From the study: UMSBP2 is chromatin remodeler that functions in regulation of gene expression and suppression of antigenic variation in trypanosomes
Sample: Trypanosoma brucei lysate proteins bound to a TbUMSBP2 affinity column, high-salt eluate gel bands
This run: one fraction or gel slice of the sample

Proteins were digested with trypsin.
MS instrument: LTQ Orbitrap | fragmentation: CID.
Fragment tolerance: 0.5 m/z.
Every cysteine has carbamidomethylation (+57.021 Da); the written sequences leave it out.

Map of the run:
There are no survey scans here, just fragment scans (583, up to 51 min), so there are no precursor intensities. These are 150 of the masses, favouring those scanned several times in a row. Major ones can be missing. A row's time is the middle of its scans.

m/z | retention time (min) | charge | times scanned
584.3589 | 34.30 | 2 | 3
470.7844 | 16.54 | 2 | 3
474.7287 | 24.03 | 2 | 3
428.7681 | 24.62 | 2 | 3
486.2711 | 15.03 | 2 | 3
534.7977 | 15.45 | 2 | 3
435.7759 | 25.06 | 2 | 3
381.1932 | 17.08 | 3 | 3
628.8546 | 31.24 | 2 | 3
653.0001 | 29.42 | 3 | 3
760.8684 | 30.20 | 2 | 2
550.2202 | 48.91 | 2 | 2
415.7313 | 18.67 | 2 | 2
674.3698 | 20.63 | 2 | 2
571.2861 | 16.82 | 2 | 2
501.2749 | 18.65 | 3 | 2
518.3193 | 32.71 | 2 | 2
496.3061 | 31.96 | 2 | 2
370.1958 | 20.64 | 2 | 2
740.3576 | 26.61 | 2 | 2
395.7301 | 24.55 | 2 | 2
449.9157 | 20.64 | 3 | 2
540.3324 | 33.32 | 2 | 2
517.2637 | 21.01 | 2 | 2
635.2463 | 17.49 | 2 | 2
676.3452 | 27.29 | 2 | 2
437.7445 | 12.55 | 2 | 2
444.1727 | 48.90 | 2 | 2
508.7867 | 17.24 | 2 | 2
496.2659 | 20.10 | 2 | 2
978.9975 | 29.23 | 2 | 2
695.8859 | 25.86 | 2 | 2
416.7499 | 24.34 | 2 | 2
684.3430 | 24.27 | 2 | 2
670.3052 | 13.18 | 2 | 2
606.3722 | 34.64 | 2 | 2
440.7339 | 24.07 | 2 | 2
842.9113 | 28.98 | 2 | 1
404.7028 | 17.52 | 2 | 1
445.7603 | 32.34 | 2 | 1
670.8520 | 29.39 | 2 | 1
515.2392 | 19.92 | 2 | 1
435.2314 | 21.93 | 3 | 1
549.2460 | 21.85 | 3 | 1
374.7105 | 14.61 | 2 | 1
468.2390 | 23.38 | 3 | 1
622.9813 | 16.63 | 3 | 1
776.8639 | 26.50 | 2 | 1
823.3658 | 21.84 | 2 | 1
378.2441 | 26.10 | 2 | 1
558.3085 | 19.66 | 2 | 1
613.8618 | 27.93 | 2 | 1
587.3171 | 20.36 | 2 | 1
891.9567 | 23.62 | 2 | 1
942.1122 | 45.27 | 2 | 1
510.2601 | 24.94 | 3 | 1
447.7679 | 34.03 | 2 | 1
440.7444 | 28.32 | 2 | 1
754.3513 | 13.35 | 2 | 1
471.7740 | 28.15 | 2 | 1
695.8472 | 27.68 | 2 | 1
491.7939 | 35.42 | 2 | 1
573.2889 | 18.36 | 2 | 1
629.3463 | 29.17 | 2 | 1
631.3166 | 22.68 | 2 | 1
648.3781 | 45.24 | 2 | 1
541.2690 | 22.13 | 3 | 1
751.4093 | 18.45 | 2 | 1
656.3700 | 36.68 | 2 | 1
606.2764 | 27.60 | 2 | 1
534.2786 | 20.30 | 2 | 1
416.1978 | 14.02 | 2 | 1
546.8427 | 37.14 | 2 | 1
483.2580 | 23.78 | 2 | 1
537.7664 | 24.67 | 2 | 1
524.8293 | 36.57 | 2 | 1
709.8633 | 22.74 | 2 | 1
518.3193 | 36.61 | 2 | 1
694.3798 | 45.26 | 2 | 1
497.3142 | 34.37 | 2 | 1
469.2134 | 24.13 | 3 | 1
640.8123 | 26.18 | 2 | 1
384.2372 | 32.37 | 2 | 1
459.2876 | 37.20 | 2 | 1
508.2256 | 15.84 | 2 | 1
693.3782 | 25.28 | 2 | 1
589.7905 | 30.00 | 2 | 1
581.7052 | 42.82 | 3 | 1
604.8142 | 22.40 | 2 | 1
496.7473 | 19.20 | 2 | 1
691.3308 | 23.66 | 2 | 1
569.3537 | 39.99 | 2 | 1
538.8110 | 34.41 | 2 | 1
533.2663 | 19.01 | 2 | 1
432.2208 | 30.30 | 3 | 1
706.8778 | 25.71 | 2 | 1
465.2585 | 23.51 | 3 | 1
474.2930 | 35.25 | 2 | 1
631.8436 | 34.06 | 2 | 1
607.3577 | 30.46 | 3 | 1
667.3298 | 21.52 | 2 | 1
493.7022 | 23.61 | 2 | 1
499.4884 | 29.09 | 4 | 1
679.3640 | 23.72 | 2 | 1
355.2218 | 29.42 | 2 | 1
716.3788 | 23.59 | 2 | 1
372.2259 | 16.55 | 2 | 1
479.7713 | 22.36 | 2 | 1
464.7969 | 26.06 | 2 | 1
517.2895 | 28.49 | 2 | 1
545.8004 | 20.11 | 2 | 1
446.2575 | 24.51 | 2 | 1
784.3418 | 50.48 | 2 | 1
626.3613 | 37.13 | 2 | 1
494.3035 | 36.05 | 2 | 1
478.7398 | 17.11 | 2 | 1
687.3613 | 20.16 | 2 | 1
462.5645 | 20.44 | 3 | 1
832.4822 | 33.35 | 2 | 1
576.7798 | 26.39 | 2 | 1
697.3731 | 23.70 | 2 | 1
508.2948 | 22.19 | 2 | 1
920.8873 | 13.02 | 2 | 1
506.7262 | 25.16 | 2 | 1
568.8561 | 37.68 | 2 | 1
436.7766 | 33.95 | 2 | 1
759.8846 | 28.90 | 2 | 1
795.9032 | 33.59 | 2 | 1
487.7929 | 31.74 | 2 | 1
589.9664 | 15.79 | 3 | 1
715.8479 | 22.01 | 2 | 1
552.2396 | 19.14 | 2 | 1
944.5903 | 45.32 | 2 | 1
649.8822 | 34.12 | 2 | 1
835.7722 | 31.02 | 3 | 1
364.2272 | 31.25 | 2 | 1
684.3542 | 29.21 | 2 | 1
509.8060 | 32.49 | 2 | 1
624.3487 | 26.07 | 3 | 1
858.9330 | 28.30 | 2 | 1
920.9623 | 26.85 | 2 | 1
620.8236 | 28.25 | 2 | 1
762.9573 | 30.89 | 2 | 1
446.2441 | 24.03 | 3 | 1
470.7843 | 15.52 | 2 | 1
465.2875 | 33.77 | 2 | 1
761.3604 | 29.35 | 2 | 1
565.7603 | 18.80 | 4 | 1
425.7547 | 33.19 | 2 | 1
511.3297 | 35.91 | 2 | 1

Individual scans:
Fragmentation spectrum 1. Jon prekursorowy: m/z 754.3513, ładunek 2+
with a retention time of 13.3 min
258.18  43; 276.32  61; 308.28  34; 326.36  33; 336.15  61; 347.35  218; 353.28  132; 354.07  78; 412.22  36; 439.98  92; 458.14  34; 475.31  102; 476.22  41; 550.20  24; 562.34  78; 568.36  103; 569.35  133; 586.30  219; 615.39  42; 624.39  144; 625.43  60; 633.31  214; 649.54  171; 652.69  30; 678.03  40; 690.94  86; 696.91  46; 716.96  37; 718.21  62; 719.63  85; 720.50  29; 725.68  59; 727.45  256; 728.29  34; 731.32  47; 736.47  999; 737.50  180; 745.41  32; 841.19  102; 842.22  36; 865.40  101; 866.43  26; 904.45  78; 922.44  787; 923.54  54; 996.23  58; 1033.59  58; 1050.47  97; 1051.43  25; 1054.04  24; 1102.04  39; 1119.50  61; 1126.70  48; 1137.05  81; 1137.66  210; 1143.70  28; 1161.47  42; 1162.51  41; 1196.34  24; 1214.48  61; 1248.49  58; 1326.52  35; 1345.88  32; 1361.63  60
Top hit: ELQSQGESSSGAAEK (confidence 99%)
Source protein: Heat shock protein, mitochondrial, putative (Tb11.02.0250, Q386P5)
Interpreted peaks: y8 = 736.47 | y10 = 922.44 | b5 = 586.30 | y3 = 347.35 | y13++ = 633.31 | y12 = 1137.66 | y8 isotope = 737.50 | y7 = 649.54 | y13-H2O++ = 624.39 | b5-NH3 = 569.35 | b3-H2O = 353.28 | b5-H2O = 568.36 | y5 = 475.31 | y9 = 865.40 | y11 = 1050.47 | y6 = 562.34 | y10-H2O = 904.45 | b13-H2O = 1214.48 | y2 = 276.32 | y12-H2O = 1119.50 | y13-NH3 = 1248.49 | y10 isotope = 923.54 | y2-H2O = 258.18 | b12 = 1161.47 | a6 = 615.39 | y5 isotope = 476.22 | prec-H2O++ = 745.41 | y9 isotope = 866.43 | y11 isotope = 1051.43

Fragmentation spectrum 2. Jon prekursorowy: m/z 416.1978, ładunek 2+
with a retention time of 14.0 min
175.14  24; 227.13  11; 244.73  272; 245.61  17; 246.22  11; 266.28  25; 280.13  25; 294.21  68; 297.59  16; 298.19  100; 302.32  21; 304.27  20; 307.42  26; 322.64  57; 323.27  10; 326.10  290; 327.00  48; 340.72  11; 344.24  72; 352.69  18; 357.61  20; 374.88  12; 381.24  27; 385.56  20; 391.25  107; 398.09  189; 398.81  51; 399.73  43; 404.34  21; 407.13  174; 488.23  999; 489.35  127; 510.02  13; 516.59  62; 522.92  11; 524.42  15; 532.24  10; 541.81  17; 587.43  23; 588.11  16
Top hit: EDVPSER (confidence 95%)
Source protein: Alpha-S1-casein (CSN1S1, P02662, Bos taurus), a common contaminant
Interpreted peaks: y4 = 488.23 | b3-H2O = 326.10 | y4++ = 244.73 | prec-H2O++ = 407.13 | y4 isotope = 489.35 | y3 = 391.25 | b3 = 344.24 | y5++ = 294.21 | y1 = 175.14 | y5 = 587.43

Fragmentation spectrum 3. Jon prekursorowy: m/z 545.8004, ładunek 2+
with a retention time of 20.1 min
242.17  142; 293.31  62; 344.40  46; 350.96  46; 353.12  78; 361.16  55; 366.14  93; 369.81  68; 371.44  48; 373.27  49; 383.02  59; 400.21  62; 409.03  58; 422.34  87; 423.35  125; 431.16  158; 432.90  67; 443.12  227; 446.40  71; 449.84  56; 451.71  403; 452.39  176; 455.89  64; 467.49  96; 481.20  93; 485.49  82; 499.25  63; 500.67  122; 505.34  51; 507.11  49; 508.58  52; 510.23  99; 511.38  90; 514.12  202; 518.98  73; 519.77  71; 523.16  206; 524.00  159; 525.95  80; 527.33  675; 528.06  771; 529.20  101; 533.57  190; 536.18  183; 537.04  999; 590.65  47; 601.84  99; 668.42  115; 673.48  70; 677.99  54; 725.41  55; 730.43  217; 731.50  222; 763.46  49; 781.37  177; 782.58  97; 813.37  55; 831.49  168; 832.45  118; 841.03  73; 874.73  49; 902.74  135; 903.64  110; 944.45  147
Top hit: STATGHLIYK (confidence 99%)
Source protein: Elongation factor 1-alpha 1 (TEF1, P86934)
Interpreted peaks: prec-H2O++ = 537.04 | y8++ = 451.71 | y6 = 730.43 | y4 = 536.18 | b8 = 781.37 | y7 = 831.49 | b9 = 944.45 | b3-H2O = 242.17 | y8 = 902.74 | y3 = 423.35 | b7 = 668.42 | y5 = 673.48 | b5-H2O = 400.21 | y2-NH3 = 293.31 | b4 = 361.16 | b8-H2O = 763.46

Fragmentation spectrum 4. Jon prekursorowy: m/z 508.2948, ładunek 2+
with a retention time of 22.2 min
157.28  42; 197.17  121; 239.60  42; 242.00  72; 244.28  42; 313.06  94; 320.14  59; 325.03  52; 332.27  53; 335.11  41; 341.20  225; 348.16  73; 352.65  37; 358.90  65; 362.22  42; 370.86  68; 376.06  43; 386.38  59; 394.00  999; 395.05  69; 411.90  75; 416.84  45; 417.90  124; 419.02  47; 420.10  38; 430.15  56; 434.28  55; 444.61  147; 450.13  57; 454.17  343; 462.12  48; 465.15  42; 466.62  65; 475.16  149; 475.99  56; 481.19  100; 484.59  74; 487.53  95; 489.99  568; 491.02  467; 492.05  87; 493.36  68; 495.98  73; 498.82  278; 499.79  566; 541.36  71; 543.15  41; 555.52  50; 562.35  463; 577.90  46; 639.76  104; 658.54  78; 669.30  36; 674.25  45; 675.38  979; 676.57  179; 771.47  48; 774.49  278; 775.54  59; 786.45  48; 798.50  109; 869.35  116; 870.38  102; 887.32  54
Top hit: GALVISQEAK (confidence 99%)
Source protein: ATP-dependent 6-phosphofructokinase (pfk, O15648)
Interpreted peaks: y6 = 675.38 | y5 = 562.35 | b5 = 454.17 | y7 = 774.49 | b4 = 341.20 | y6 isotope = 676.57 | y4 = 475.16 | y8++ = 444.61 | b9 = 869.35 | b8 = 798.50 | a4 = 313.06 | b3 = 242.00 | b6 = 541.36 | y7 isotope = 775.54 | y4 isotope = 475.99 | b7 = 669.30

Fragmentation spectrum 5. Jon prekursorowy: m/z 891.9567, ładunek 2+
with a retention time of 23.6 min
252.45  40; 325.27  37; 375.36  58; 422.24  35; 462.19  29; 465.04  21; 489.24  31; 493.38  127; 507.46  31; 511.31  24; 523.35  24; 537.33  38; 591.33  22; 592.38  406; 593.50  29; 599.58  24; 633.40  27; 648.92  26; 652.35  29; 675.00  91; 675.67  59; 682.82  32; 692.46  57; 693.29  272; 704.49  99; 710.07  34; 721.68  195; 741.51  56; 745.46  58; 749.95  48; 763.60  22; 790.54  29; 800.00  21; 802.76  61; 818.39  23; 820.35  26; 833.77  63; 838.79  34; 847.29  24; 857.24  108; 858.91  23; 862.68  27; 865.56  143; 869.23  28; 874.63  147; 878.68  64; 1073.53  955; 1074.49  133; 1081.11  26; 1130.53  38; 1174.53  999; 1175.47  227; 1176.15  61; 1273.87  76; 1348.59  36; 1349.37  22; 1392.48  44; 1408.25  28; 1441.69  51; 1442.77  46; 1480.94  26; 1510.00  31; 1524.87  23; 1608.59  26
Top hit: ANVGPAVTPASNAEEVTR (confidence 99%)
Source protein: Bloodstream-specific protein 2 (BS2, P12865)
Interpreted peaks: y11 = 1174.53 | y10 = 1073.53 | b7-NH3 = 592.38 | b8-NH3 = 693.29 | y11 isotope = 1175.47 | y14++ = 721.68 | y10 isotope = 1074.49 | b6-NH3 = 493.38 | y6 = 704.49 | y12 = 1273.87 | b10 = 878.68 | y3 = 375.36 | b8-H2O = 692.46 | y14 = 1441.69 | y15++ = 749.95 | y14 isotope = 1442.77 | y10++ = 537.33 | b4-NH3 = 325.27 | b5-NH3 = 422.24 | b7-NH3 isotope = 593.50 | y5 = 633.40 | y15-H2O = 1480.94 | y7 = 818.39 | b7-H2O = 591.33

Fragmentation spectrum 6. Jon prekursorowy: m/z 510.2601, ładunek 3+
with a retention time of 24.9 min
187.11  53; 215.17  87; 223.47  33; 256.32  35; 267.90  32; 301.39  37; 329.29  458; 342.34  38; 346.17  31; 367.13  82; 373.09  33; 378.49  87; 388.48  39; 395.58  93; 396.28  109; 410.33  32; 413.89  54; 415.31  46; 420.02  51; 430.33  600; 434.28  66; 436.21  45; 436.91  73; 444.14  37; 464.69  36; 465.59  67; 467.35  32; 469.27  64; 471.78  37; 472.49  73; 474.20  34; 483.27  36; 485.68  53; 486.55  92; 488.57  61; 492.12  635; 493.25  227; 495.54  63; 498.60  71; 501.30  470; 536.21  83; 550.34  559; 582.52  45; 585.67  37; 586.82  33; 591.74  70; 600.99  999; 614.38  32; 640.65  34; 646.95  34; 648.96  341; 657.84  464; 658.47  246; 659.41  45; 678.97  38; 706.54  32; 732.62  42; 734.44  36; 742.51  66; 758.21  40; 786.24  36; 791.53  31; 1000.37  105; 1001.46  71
Top hit: DVLREEEEVTGPR (confidence 95%)
Source protein: Microtubule-associated protein 2 (Tb10.v4.0052, Q4FKN8)
Interpreted peaks: b10++ = 600.99 | y4 = 430.33 | b9++ = 550.34 | y11++ = 657.84 | y3 = 329.29 | y11-H2O++ = 648.96 | y6 = 658.47 | y10-H2O+++ or y10-NH3+++ = 395.58 | b2 = 215.17 | b6 = 742.51 | y6 isotope = 659.41 | b4-NH3 = 467.35

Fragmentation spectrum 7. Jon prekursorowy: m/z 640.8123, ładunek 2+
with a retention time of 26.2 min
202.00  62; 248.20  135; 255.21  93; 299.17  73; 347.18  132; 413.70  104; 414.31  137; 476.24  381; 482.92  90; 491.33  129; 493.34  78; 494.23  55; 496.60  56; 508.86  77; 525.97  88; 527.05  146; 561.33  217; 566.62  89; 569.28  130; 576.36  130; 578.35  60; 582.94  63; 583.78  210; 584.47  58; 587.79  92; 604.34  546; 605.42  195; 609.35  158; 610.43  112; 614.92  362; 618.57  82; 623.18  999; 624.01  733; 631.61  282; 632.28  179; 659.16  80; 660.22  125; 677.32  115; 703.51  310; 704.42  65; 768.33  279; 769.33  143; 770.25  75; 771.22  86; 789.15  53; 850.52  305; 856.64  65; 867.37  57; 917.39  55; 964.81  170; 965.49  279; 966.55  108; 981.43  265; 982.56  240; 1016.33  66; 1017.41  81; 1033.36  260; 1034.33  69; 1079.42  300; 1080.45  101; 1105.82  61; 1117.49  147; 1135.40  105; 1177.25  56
Top hit: NSNDFVQEVTK (confidence 99%)
Source protein: Eukaryotic translation initiation factor 3 subunit A (Tb07.2F2.320, Q57VK2)
Interpreted peaks: y5 = 604.34 | y4 = 476.24 | y6 = 703.51 | y7 = 850.52 | y9 = 1079.42 | prec-H2O++ = 631.61 | y8 = 965.49 | b9 = 1033.36 | y10++ = 583.78 | y5 isotope = 605.42 | b10-NH3 = 1117.49 | y2 = 248.20 | y3 = 347.18 | b6-NH3 = 660.22 | b6 = 677.32 | y8 isotope = 966.55 | y9 isotope = 1080.45 | b3-NH3 = 299.17 | b9 isotope = 1034.33 | b9-NH3 = 1016.33 | y6 isotope = 704.42 | b2 = 202.00 | b5 = 578.35 | b8-NH3 = 917.39

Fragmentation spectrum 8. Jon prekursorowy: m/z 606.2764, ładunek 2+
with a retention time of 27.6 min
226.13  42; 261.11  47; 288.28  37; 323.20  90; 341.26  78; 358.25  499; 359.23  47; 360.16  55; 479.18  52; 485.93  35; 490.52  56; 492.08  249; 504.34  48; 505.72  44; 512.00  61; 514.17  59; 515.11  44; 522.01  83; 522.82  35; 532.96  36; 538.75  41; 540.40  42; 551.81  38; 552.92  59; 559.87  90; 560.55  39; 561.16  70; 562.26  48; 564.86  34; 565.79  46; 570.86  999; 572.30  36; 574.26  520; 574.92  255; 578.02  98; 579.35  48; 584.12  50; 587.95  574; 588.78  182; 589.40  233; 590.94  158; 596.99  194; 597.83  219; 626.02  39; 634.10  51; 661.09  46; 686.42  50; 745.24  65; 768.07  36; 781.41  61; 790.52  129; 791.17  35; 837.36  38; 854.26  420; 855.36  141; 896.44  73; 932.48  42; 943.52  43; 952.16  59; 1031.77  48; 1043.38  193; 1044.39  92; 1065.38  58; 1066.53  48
Top hit: APFDM(+15.99)FEPNK (confidence 99%)
Source protein: Heat shock protein 83 (HSP83, P12861)
Interpreted peaks: y9++ = 570.86 | y3 = 358.25 | b7 = 854.26 | y8 = 1043.38 | b7 isotope = 855.36 | b5 = 578.02 | y8 isotope = 1044.39 | y3-NH3 = 341.26 | y7 = 896.44 | y6 = 781.41 | b9 = 1065.38 | b9 isotope = 1066.53 | y2 = 261.11 | y3 isotope = 359.23 | a3 = 288.28

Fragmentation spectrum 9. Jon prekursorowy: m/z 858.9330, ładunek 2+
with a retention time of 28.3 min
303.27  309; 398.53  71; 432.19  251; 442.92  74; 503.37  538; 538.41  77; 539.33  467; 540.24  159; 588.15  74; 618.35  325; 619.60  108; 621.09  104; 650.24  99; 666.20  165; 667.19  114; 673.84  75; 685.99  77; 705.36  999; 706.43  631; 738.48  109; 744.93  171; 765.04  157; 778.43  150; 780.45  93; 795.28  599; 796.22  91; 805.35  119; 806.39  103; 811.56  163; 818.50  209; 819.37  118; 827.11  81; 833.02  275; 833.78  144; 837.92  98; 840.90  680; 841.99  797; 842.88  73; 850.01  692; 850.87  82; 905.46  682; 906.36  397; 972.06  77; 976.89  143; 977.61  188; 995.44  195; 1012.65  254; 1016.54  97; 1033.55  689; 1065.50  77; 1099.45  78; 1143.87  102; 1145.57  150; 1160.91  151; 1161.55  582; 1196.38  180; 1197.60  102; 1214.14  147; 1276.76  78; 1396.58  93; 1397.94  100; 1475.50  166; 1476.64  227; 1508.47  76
Top hit: QISNLQQSISDAEQR (confidence 99%)
Source protein: Keratin, type II cytoskeletal 1 (KRT1, P04264, Homo sapiens) (or a close relative), a common contaminant
Interpreted peaks: y6 = 705.36 | prec-H2O++ = 850.01 | y9 = 1033.55 | y8 = 905.46 | y14++ = 795.28 | y10 = 1161.55 | y4 = 503.37 | b5-NH3 = 539.33 | y8 isotope = 906.36 | y5 = 618.35 | y2 = 303.27 | b9 = 1012.65 | y3 = 432.19 | y7 = 818.50 | b5-NH3 isotope = 540.24 | y7 isotope = 819.37 | y13++ = 738.48 | y9-NH3 = 1016.54 | b10 = 1099.45 | b5-H2O = 538.41 | y12-H2O++ = 685.99

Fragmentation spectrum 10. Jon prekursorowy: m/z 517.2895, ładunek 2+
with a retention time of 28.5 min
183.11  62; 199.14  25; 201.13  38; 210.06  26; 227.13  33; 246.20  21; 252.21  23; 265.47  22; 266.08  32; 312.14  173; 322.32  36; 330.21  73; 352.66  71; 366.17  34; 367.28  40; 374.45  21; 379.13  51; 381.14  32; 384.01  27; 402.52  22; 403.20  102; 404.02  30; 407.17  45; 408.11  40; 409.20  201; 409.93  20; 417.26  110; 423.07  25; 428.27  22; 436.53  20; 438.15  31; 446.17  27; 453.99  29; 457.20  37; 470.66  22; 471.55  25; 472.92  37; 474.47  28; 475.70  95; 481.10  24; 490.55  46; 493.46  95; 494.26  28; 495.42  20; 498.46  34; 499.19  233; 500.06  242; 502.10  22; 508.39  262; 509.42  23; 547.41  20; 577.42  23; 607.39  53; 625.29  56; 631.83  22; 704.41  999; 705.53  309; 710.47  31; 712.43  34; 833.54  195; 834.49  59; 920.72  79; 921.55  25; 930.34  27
Top hit: ISEPVVSFR (confidence 99%)
Source protein: Elongation factor 2 (Tb10.70.2650, Q38BE4)
Interpreted peaks: y6 = 704.41 | y6 isotope = 705.53 | y3 = 409.20 | y7 = 833.54 | b3-H2O = 312.14 | y7++ = 417.26 | b3 = 330.21 | b2-H2O = 183.11 | y7 isotope = 834.49 | b6 = 625.29 | b2 = 201.13 | y2 = 322.32 | b7 = 712.43

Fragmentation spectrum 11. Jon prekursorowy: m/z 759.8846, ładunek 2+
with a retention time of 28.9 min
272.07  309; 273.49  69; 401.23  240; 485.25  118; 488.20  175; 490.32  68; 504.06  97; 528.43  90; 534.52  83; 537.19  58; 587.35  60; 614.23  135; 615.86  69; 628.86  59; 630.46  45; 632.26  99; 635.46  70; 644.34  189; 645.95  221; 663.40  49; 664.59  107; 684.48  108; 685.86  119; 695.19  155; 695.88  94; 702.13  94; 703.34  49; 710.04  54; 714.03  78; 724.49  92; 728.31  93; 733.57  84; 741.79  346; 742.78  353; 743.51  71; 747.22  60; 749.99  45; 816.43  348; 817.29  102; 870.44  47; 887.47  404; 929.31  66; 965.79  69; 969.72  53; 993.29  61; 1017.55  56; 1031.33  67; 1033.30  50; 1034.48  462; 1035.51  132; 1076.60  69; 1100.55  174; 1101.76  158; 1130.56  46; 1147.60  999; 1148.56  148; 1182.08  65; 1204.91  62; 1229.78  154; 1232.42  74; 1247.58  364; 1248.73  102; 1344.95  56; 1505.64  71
Top hit: NTGVIFANDVSEPR (confidence 99%)
Source protein: Nucleolar protein, putative (Tb04.30O21.90, Q583H8)
Interpreted peaks: y10 = 1147.60 | y9 = 1034.48 | y8 = 887.47 | b12 = 1247.58 | y7 = 816.43 | y2 = 272.07 | y3 = 401.23 | y4 = 488.20 | b11-H2O = 1100.55 | y10 isotope = 1148.56 | b6-H2O = 614.23 | y9 isotope = 1035.51 | b5 = 485.25 | b12 isotope = 1248.73 | y7 isotope = 817.29 | b6 = 632.26 | y5 = 587.35 | y9-NH3 = 1017.55 | y8-NH3 = 870.44 | y10-NH3 = 1130.56

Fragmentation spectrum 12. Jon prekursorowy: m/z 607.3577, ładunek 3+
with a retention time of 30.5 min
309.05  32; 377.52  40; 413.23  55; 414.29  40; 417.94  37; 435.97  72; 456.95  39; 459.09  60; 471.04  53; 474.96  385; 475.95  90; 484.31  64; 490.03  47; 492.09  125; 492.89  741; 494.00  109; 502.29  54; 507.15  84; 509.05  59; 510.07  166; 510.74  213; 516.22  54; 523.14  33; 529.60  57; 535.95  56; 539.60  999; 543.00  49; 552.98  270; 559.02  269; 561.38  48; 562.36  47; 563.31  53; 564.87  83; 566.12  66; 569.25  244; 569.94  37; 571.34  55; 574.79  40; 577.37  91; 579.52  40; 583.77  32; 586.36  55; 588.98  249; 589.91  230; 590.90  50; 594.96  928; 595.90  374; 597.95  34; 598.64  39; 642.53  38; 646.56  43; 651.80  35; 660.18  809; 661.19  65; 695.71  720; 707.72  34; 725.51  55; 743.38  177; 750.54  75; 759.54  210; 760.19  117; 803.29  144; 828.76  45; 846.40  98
Top hit: GASSQALQGAPLPVVIRR (confidence 98%)
Source protein: Flagellar attachment zone protein 1 conserved domain-containing protein (Tb09.160.1160, Q38FS0)
Interpreted peaks: y10++ = 539.60 | y12++ = 660.18 | y13++ = 695.71 | y9++ = 510.74 | y14++ = 759.54 | b8 = 743.38 | y15++ = 803.29 | y16++ = 846.40 | y16+++ = 564.87 | b6 = 502.29 | y5 = 642.53

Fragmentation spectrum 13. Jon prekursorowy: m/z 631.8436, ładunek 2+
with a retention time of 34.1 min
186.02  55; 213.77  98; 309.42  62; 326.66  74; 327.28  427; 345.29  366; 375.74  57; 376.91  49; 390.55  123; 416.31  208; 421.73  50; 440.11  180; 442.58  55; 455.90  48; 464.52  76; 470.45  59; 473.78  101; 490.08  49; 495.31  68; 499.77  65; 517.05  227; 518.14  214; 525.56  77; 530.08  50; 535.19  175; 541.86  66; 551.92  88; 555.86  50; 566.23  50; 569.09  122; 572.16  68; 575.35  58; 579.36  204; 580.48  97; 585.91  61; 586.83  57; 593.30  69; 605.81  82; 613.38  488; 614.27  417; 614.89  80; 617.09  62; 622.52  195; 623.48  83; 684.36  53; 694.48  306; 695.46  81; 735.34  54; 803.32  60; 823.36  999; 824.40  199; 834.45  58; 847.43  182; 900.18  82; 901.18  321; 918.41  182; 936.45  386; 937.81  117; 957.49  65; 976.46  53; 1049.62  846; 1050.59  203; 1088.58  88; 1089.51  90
Top hit: NVLLEDYAGLR (confidence 99%)
Source protein: a variant or close relative of Retrotransposon hot spot (RHS) protein, putative retrotransposon hot spot protein 1 (RHS1), putative (TB927.1.220, Q8IFI0)
Interpreted peaks: y7 = 823.36 | y9 = 1049.62 | b3 = 327.28 | y8 = 936.45 | y3 = 345.29 | y6 = 694.48 | y4 = 416.31 | y5 = 579.36 | y9 isotope = 1050.59 | y7 isotope = 824.40 | b7 = 847.43 | b8 = 918.41 | y5 isotope = 580.48 | b10 = 1088.58 | y6 isotope = 695.46 | b9-H2O = 957.49 | b6 = 684.36

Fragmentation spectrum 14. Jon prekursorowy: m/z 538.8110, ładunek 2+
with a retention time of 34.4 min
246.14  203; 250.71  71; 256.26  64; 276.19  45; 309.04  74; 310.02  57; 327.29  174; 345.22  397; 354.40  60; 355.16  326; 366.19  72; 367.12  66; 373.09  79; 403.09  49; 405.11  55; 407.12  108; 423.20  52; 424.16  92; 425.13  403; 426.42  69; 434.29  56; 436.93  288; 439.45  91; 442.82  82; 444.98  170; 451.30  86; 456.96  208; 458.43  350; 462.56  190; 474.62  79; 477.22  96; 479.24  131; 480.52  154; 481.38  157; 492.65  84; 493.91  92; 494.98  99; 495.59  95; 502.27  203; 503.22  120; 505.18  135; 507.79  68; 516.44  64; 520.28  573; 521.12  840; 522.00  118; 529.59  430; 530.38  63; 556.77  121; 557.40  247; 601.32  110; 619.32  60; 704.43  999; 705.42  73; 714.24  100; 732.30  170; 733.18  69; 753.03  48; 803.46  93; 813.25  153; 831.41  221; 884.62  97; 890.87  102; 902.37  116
Top hit: ADSVFVLVAR (confidence 99%)
Source protein: Trans-sialidase (Tb07.25D22.110, Q57XJ2)
Interpreted peaks: y6 = 704.43 | b5 = 520.28 | prec-H2O++ = 529.59 | y3 = 345.22 | y4 = 458.43 | b4-H2O = 355.16 | y5 = 557.40 | b8 = 831.41 | b5-H2O = 502.27 | y2 or a3 = 246.14 | y3-H2O = 327.29 | b7 = 732.30 | b9 = 902.37 | b6-H2O = 601.32 | y7 = 803.46 | b4 = 373.09 | y6 isotope = 705.42 | b7 isotope = 733.18 | b6 = 619.32

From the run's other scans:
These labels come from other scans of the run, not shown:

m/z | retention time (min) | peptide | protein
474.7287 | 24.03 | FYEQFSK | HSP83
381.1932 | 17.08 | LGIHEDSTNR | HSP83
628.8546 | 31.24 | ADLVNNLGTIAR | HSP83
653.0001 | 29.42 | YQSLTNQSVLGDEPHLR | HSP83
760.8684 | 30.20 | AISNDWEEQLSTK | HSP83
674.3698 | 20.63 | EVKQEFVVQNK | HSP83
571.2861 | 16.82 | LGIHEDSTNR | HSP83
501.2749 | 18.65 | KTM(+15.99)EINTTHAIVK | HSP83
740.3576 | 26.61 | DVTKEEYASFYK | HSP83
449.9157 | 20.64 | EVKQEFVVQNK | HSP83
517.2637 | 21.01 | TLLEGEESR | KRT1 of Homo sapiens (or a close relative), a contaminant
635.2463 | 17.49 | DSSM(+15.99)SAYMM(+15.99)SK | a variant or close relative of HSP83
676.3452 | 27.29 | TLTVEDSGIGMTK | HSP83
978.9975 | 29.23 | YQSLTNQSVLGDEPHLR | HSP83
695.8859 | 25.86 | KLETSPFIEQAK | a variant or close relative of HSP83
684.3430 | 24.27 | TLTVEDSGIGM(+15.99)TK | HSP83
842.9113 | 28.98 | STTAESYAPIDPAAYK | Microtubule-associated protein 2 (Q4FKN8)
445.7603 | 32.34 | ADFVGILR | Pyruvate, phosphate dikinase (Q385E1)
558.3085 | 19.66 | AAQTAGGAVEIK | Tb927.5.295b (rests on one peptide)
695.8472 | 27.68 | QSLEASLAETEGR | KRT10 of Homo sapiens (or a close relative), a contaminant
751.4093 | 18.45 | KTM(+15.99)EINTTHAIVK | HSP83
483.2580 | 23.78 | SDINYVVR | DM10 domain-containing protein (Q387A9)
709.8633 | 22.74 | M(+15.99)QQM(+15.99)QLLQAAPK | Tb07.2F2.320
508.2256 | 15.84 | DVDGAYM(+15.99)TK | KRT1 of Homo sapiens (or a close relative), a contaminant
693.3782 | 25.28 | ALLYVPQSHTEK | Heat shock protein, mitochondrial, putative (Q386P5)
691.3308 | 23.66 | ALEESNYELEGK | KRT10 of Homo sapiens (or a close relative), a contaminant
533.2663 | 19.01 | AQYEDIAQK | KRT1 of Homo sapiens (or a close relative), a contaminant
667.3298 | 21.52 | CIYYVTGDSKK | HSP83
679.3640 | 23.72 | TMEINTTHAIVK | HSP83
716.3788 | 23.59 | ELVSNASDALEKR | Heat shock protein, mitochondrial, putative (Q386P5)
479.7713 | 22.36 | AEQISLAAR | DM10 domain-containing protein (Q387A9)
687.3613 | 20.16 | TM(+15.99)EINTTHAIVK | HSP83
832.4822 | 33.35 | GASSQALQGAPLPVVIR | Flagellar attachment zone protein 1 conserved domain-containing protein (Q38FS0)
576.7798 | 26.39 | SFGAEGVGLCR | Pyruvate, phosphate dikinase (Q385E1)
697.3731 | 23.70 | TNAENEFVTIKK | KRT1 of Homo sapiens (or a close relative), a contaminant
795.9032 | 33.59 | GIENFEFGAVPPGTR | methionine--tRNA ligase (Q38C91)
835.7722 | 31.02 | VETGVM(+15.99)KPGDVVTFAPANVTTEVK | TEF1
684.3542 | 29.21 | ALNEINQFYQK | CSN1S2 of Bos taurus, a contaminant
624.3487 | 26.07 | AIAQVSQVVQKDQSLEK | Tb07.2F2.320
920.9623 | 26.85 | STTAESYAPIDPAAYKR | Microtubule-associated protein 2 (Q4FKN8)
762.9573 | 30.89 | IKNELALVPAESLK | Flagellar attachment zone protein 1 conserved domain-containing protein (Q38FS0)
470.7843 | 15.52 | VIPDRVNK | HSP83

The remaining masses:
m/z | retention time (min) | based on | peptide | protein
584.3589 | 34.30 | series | likely an ethoxylated polymer, in a series with steps of C2H4O | -
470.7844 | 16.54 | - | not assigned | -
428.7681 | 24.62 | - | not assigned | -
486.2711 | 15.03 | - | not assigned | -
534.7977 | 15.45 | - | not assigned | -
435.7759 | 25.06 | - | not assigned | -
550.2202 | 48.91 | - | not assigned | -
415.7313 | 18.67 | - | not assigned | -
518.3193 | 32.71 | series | likely an ethoxylated polymer, in a series with steps of C2H4O | -
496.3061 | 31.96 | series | likely an ethoxylated polymer, in a series with steps of C2H4O | -
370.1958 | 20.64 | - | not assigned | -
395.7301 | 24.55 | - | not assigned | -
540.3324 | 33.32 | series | likely an ethoxylated polymer, in a series with steps of C2H4O | -
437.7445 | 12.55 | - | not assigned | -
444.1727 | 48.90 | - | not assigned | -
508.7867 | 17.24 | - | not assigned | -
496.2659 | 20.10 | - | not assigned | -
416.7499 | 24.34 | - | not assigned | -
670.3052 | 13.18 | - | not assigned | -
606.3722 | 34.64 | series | likely an ethoxylated polymer, in a series with steps of C2H4O | -
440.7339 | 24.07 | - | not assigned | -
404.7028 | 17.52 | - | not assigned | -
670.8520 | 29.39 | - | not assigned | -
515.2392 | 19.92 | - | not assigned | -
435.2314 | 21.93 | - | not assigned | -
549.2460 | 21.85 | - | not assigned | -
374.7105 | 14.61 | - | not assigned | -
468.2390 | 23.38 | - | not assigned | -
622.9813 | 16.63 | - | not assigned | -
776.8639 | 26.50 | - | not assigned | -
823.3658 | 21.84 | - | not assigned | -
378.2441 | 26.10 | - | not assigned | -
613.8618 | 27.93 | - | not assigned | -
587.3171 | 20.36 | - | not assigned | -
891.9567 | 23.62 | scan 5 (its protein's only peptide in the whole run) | ANVGPAVTPASNAEEVTR | BS2 (rests on one peptide)
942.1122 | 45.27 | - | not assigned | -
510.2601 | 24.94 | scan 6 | DVLREEEEVTGPR | Microtubule-associated protein 2 (Q4FKN8)
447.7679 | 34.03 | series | likely an ethoxylated polymer, in a series with steps of C2H4O | -
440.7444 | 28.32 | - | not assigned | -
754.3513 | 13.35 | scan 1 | ELQSQGESSSGAAEK | Heat shock protein, mitochondrial, putative (Q386P5)
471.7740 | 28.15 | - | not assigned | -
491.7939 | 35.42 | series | likely an ethoxylated polymer, in a series with steps of C2H4O | -
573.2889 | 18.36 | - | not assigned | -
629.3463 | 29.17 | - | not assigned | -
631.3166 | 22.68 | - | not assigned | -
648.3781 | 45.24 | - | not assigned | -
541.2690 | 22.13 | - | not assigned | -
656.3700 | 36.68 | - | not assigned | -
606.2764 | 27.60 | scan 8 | APFDM(+15.99)FEPNK | HSP83
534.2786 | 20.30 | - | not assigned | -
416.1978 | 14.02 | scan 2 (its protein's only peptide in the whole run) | EDVPSER | CSN1S1 of Bos taurus, a contaminant (rests on one peptide)
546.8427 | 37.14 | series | likely an ethoxylated polymer, in a series with steps of C2H4O | -
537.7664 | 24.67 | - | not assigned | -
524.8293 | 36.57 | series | likely an ethoxylated polymer, in a series with steps of C2H4O | -
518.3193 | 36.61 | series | likely an ethoxylated polymer, in a series with steps of C2H4O | -
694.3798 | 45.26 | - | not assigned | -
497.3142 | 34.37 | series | likely an ethoxylated polymer, in a series with steps of C2H4O | -
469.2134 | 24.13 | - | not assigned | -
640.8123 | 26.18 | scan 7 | NSNDFVQEVTK | Tb07.2F2.320
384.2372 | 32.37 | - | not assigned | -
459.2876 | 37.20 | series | likely an ethoxylated polymer, in a series with steps of C2H4O | -
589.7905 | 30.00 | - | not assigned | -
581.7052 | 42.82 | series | likely an ethoxylated polymer, in a series with steps of C2H4O | -
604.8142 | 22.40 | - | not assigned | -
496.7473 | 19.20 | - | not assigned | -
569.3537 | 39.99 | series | likely an ethoxylated polymer, in a series with steps of C2H4O | -
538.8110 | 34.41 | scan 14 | ADSVFVLVAR | Tb07.25D22.110
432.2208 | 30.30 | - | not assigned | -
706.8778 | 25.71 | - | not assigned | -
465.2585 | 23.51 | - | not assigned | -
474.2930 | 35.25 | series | likely an ethoxylated polymer, in a series with steps of C2H4O | -
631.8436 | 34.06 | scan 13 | NVLLEDYAGLR | a variant or close relative of TB927.1.220
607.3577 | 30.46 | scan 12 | GASSQALQGAPLPVVIRR | Flagellar attachment zone protein 1 conserved domain-containing protein (Q38FS0)
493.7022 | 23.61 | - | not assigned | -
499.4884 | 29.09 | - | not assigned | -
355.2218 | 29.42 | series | likely an ethoxylated polymer, in a series with steps of C2H4O | -
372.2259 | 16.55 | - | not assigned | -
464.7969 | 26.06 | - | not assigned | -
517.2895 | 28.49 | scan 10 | ISEPVVSFR | Elongation factor 2 (Q38BE4)
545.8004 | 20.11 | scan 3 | STATGHLIYK | TEF1
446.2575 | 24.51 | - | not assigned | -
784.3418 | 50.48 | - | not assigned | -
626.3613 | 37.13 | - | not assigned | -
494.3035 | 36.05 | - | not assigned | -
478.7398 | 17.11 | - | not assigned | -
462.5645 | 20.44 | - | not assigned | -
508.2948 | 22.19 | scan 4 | GALVISQEAK | pfk
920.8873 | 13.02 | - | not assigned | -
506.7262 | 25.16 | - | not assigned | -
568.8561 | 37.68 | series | likely an ethoxylated polymer, in a series with steps of C2H4O | -
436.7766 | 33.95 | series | likely an ethoxylated polymer, in a series with steps of C2H4O | -
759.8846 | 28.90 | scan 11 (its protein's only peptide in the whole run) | NTGVIFANDVSEPR | Tb04.30O21.90 (rests on one peptide)
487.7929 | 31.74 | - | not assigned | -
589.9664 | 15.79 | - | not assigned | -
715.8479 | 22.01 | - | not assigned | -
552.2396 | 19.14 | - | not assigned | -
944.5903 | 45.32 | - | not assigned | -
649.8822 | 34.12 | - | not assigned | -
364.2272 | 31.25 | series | likely an ethoxylated polymer, in a series with steps of C2H4O | -
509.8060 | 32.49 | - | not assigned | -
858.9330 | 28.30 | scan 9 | QISNLQQSISDAEQR | KRT1 of Homo sapiens (or a close relative), a contaminant
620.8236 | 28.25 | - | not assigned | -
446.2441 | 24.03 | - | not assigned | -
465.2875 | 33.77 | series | likely an ethoxylated polymer, in a series with steps of C2H4O | -
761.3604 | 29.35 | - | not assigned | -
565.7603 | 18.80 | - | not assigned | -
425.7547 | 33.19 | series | likely an ethoxylated polymer, in a series with steps of C2H4O | -
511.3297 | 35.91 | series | likely an ethoxylated polymer, in a series with steps of C2H4O | -

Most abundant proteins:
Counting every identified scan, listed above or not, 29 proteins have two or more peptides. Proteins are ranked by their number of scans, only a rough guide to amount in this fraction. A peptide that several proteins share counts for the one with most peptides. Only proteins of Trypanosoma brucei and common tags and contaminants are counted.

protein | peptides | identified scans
Heat shock protein 83 (HSP83, P12861) | 25 | 57
Flagellar attachment zone protein 1 conserved domain-containing protein (Tb09.160.1160, Q38FS0) | 14 | 16
Keratin, type II cytoskeletal 1 (KRT1, P04264, Homo sapiens), a common contaminant | 13 | 16
Trans-sialidase (Tb07.25D22.110, Q57XJ2) | 10 | 12
Eukaryotic translation initiation factor 3 subunit A (Tb07.2F2.320, Q57VK2) | 10 | 11
Keratin, type I cytoskeletal 10 (KRT10, P13645, Homo sapiens), a common contaminant | 10 | 10
Elongation factor 2 (Tb10.70.2650, Q38BE4) | 10 | 10
DM10 domain-containing protein (Tb11.47.0006, Q387A9) | 9 | 9
Heat shock protein, mitochondrial, putative (Tb11.02.0250, Q386P5) | 7 | 8
Microtubule-associated protein 2 (Tb10.v4.0052, Q4FKN8) | 4 | 7
Pyruvate, phosphate dikinase (Tb11.02.4150, Q385E1) | 6 | 6
Keratin, type I cytoskeletal 9 (KRT9, P35527, Homo sapiens), a common contaminant | 4 | 6
Trypsin (P00761, Sus scrofa), a common contaminant | 3 | 6
Keratin, type II cytoskeletal 2 epidermal (KRT2, P35908, Homo sapiens), a common contaminant | 5 | 5
Elongation factor 1-alpha 1 (TEF1, P86934) | 4 | 4
73 kDa paraflagellar rod protein (PFRC, Q26789) | 3 | 3
Heat shock 70 kDa protein 4 (P11145) | 3 | 3
Retrotransposon hot spot (RHS) protein, putative (3B10.190, Q584M7) | 3 | 3
Retrotransposon hot spot (RHS) protein, putative retrotransposon hot spot protein 1 (RHS1), putative (TB927.1.220, Q8IFI0) | 3 | 3
Trans sialidase, putative (Tb05.29K2.440, Q57VW9) | 3 | 3
methionine--tRNA ligase (Tb10.70.6470, Q38C91) | 3 | 3
Eukaryotic translation initiation factor 3 subunit 8, putative (Tb10.6k15.2220, Q38AD5) | 3 | 3
ATP-dependent 6-phosphofructokinase (pfk, O15648) | 2 | 2
Alpha-S2-casein (CSN1S2, P02663, Bos taurus), a common contaminant | 2 | 2
Lipophosphoglycan biosynthetic protein, putative (Tb03.28C22.1060, Q57W94) | 2 | 2
Retrotransposon hot spot (RHS) protein, putative (3B10.75, Q584N4) | 2 | 2
Probable eukaryotic initiation factor 4A (Tb10.61.2130, Q388E8) | 2 | 2
NTF2 domain-containing protein (Tb10.70.5500, Q38C20) | 2 | 2
Uncharacterized protein (Tb09.211.1800, Q38DX4) | 2 | 2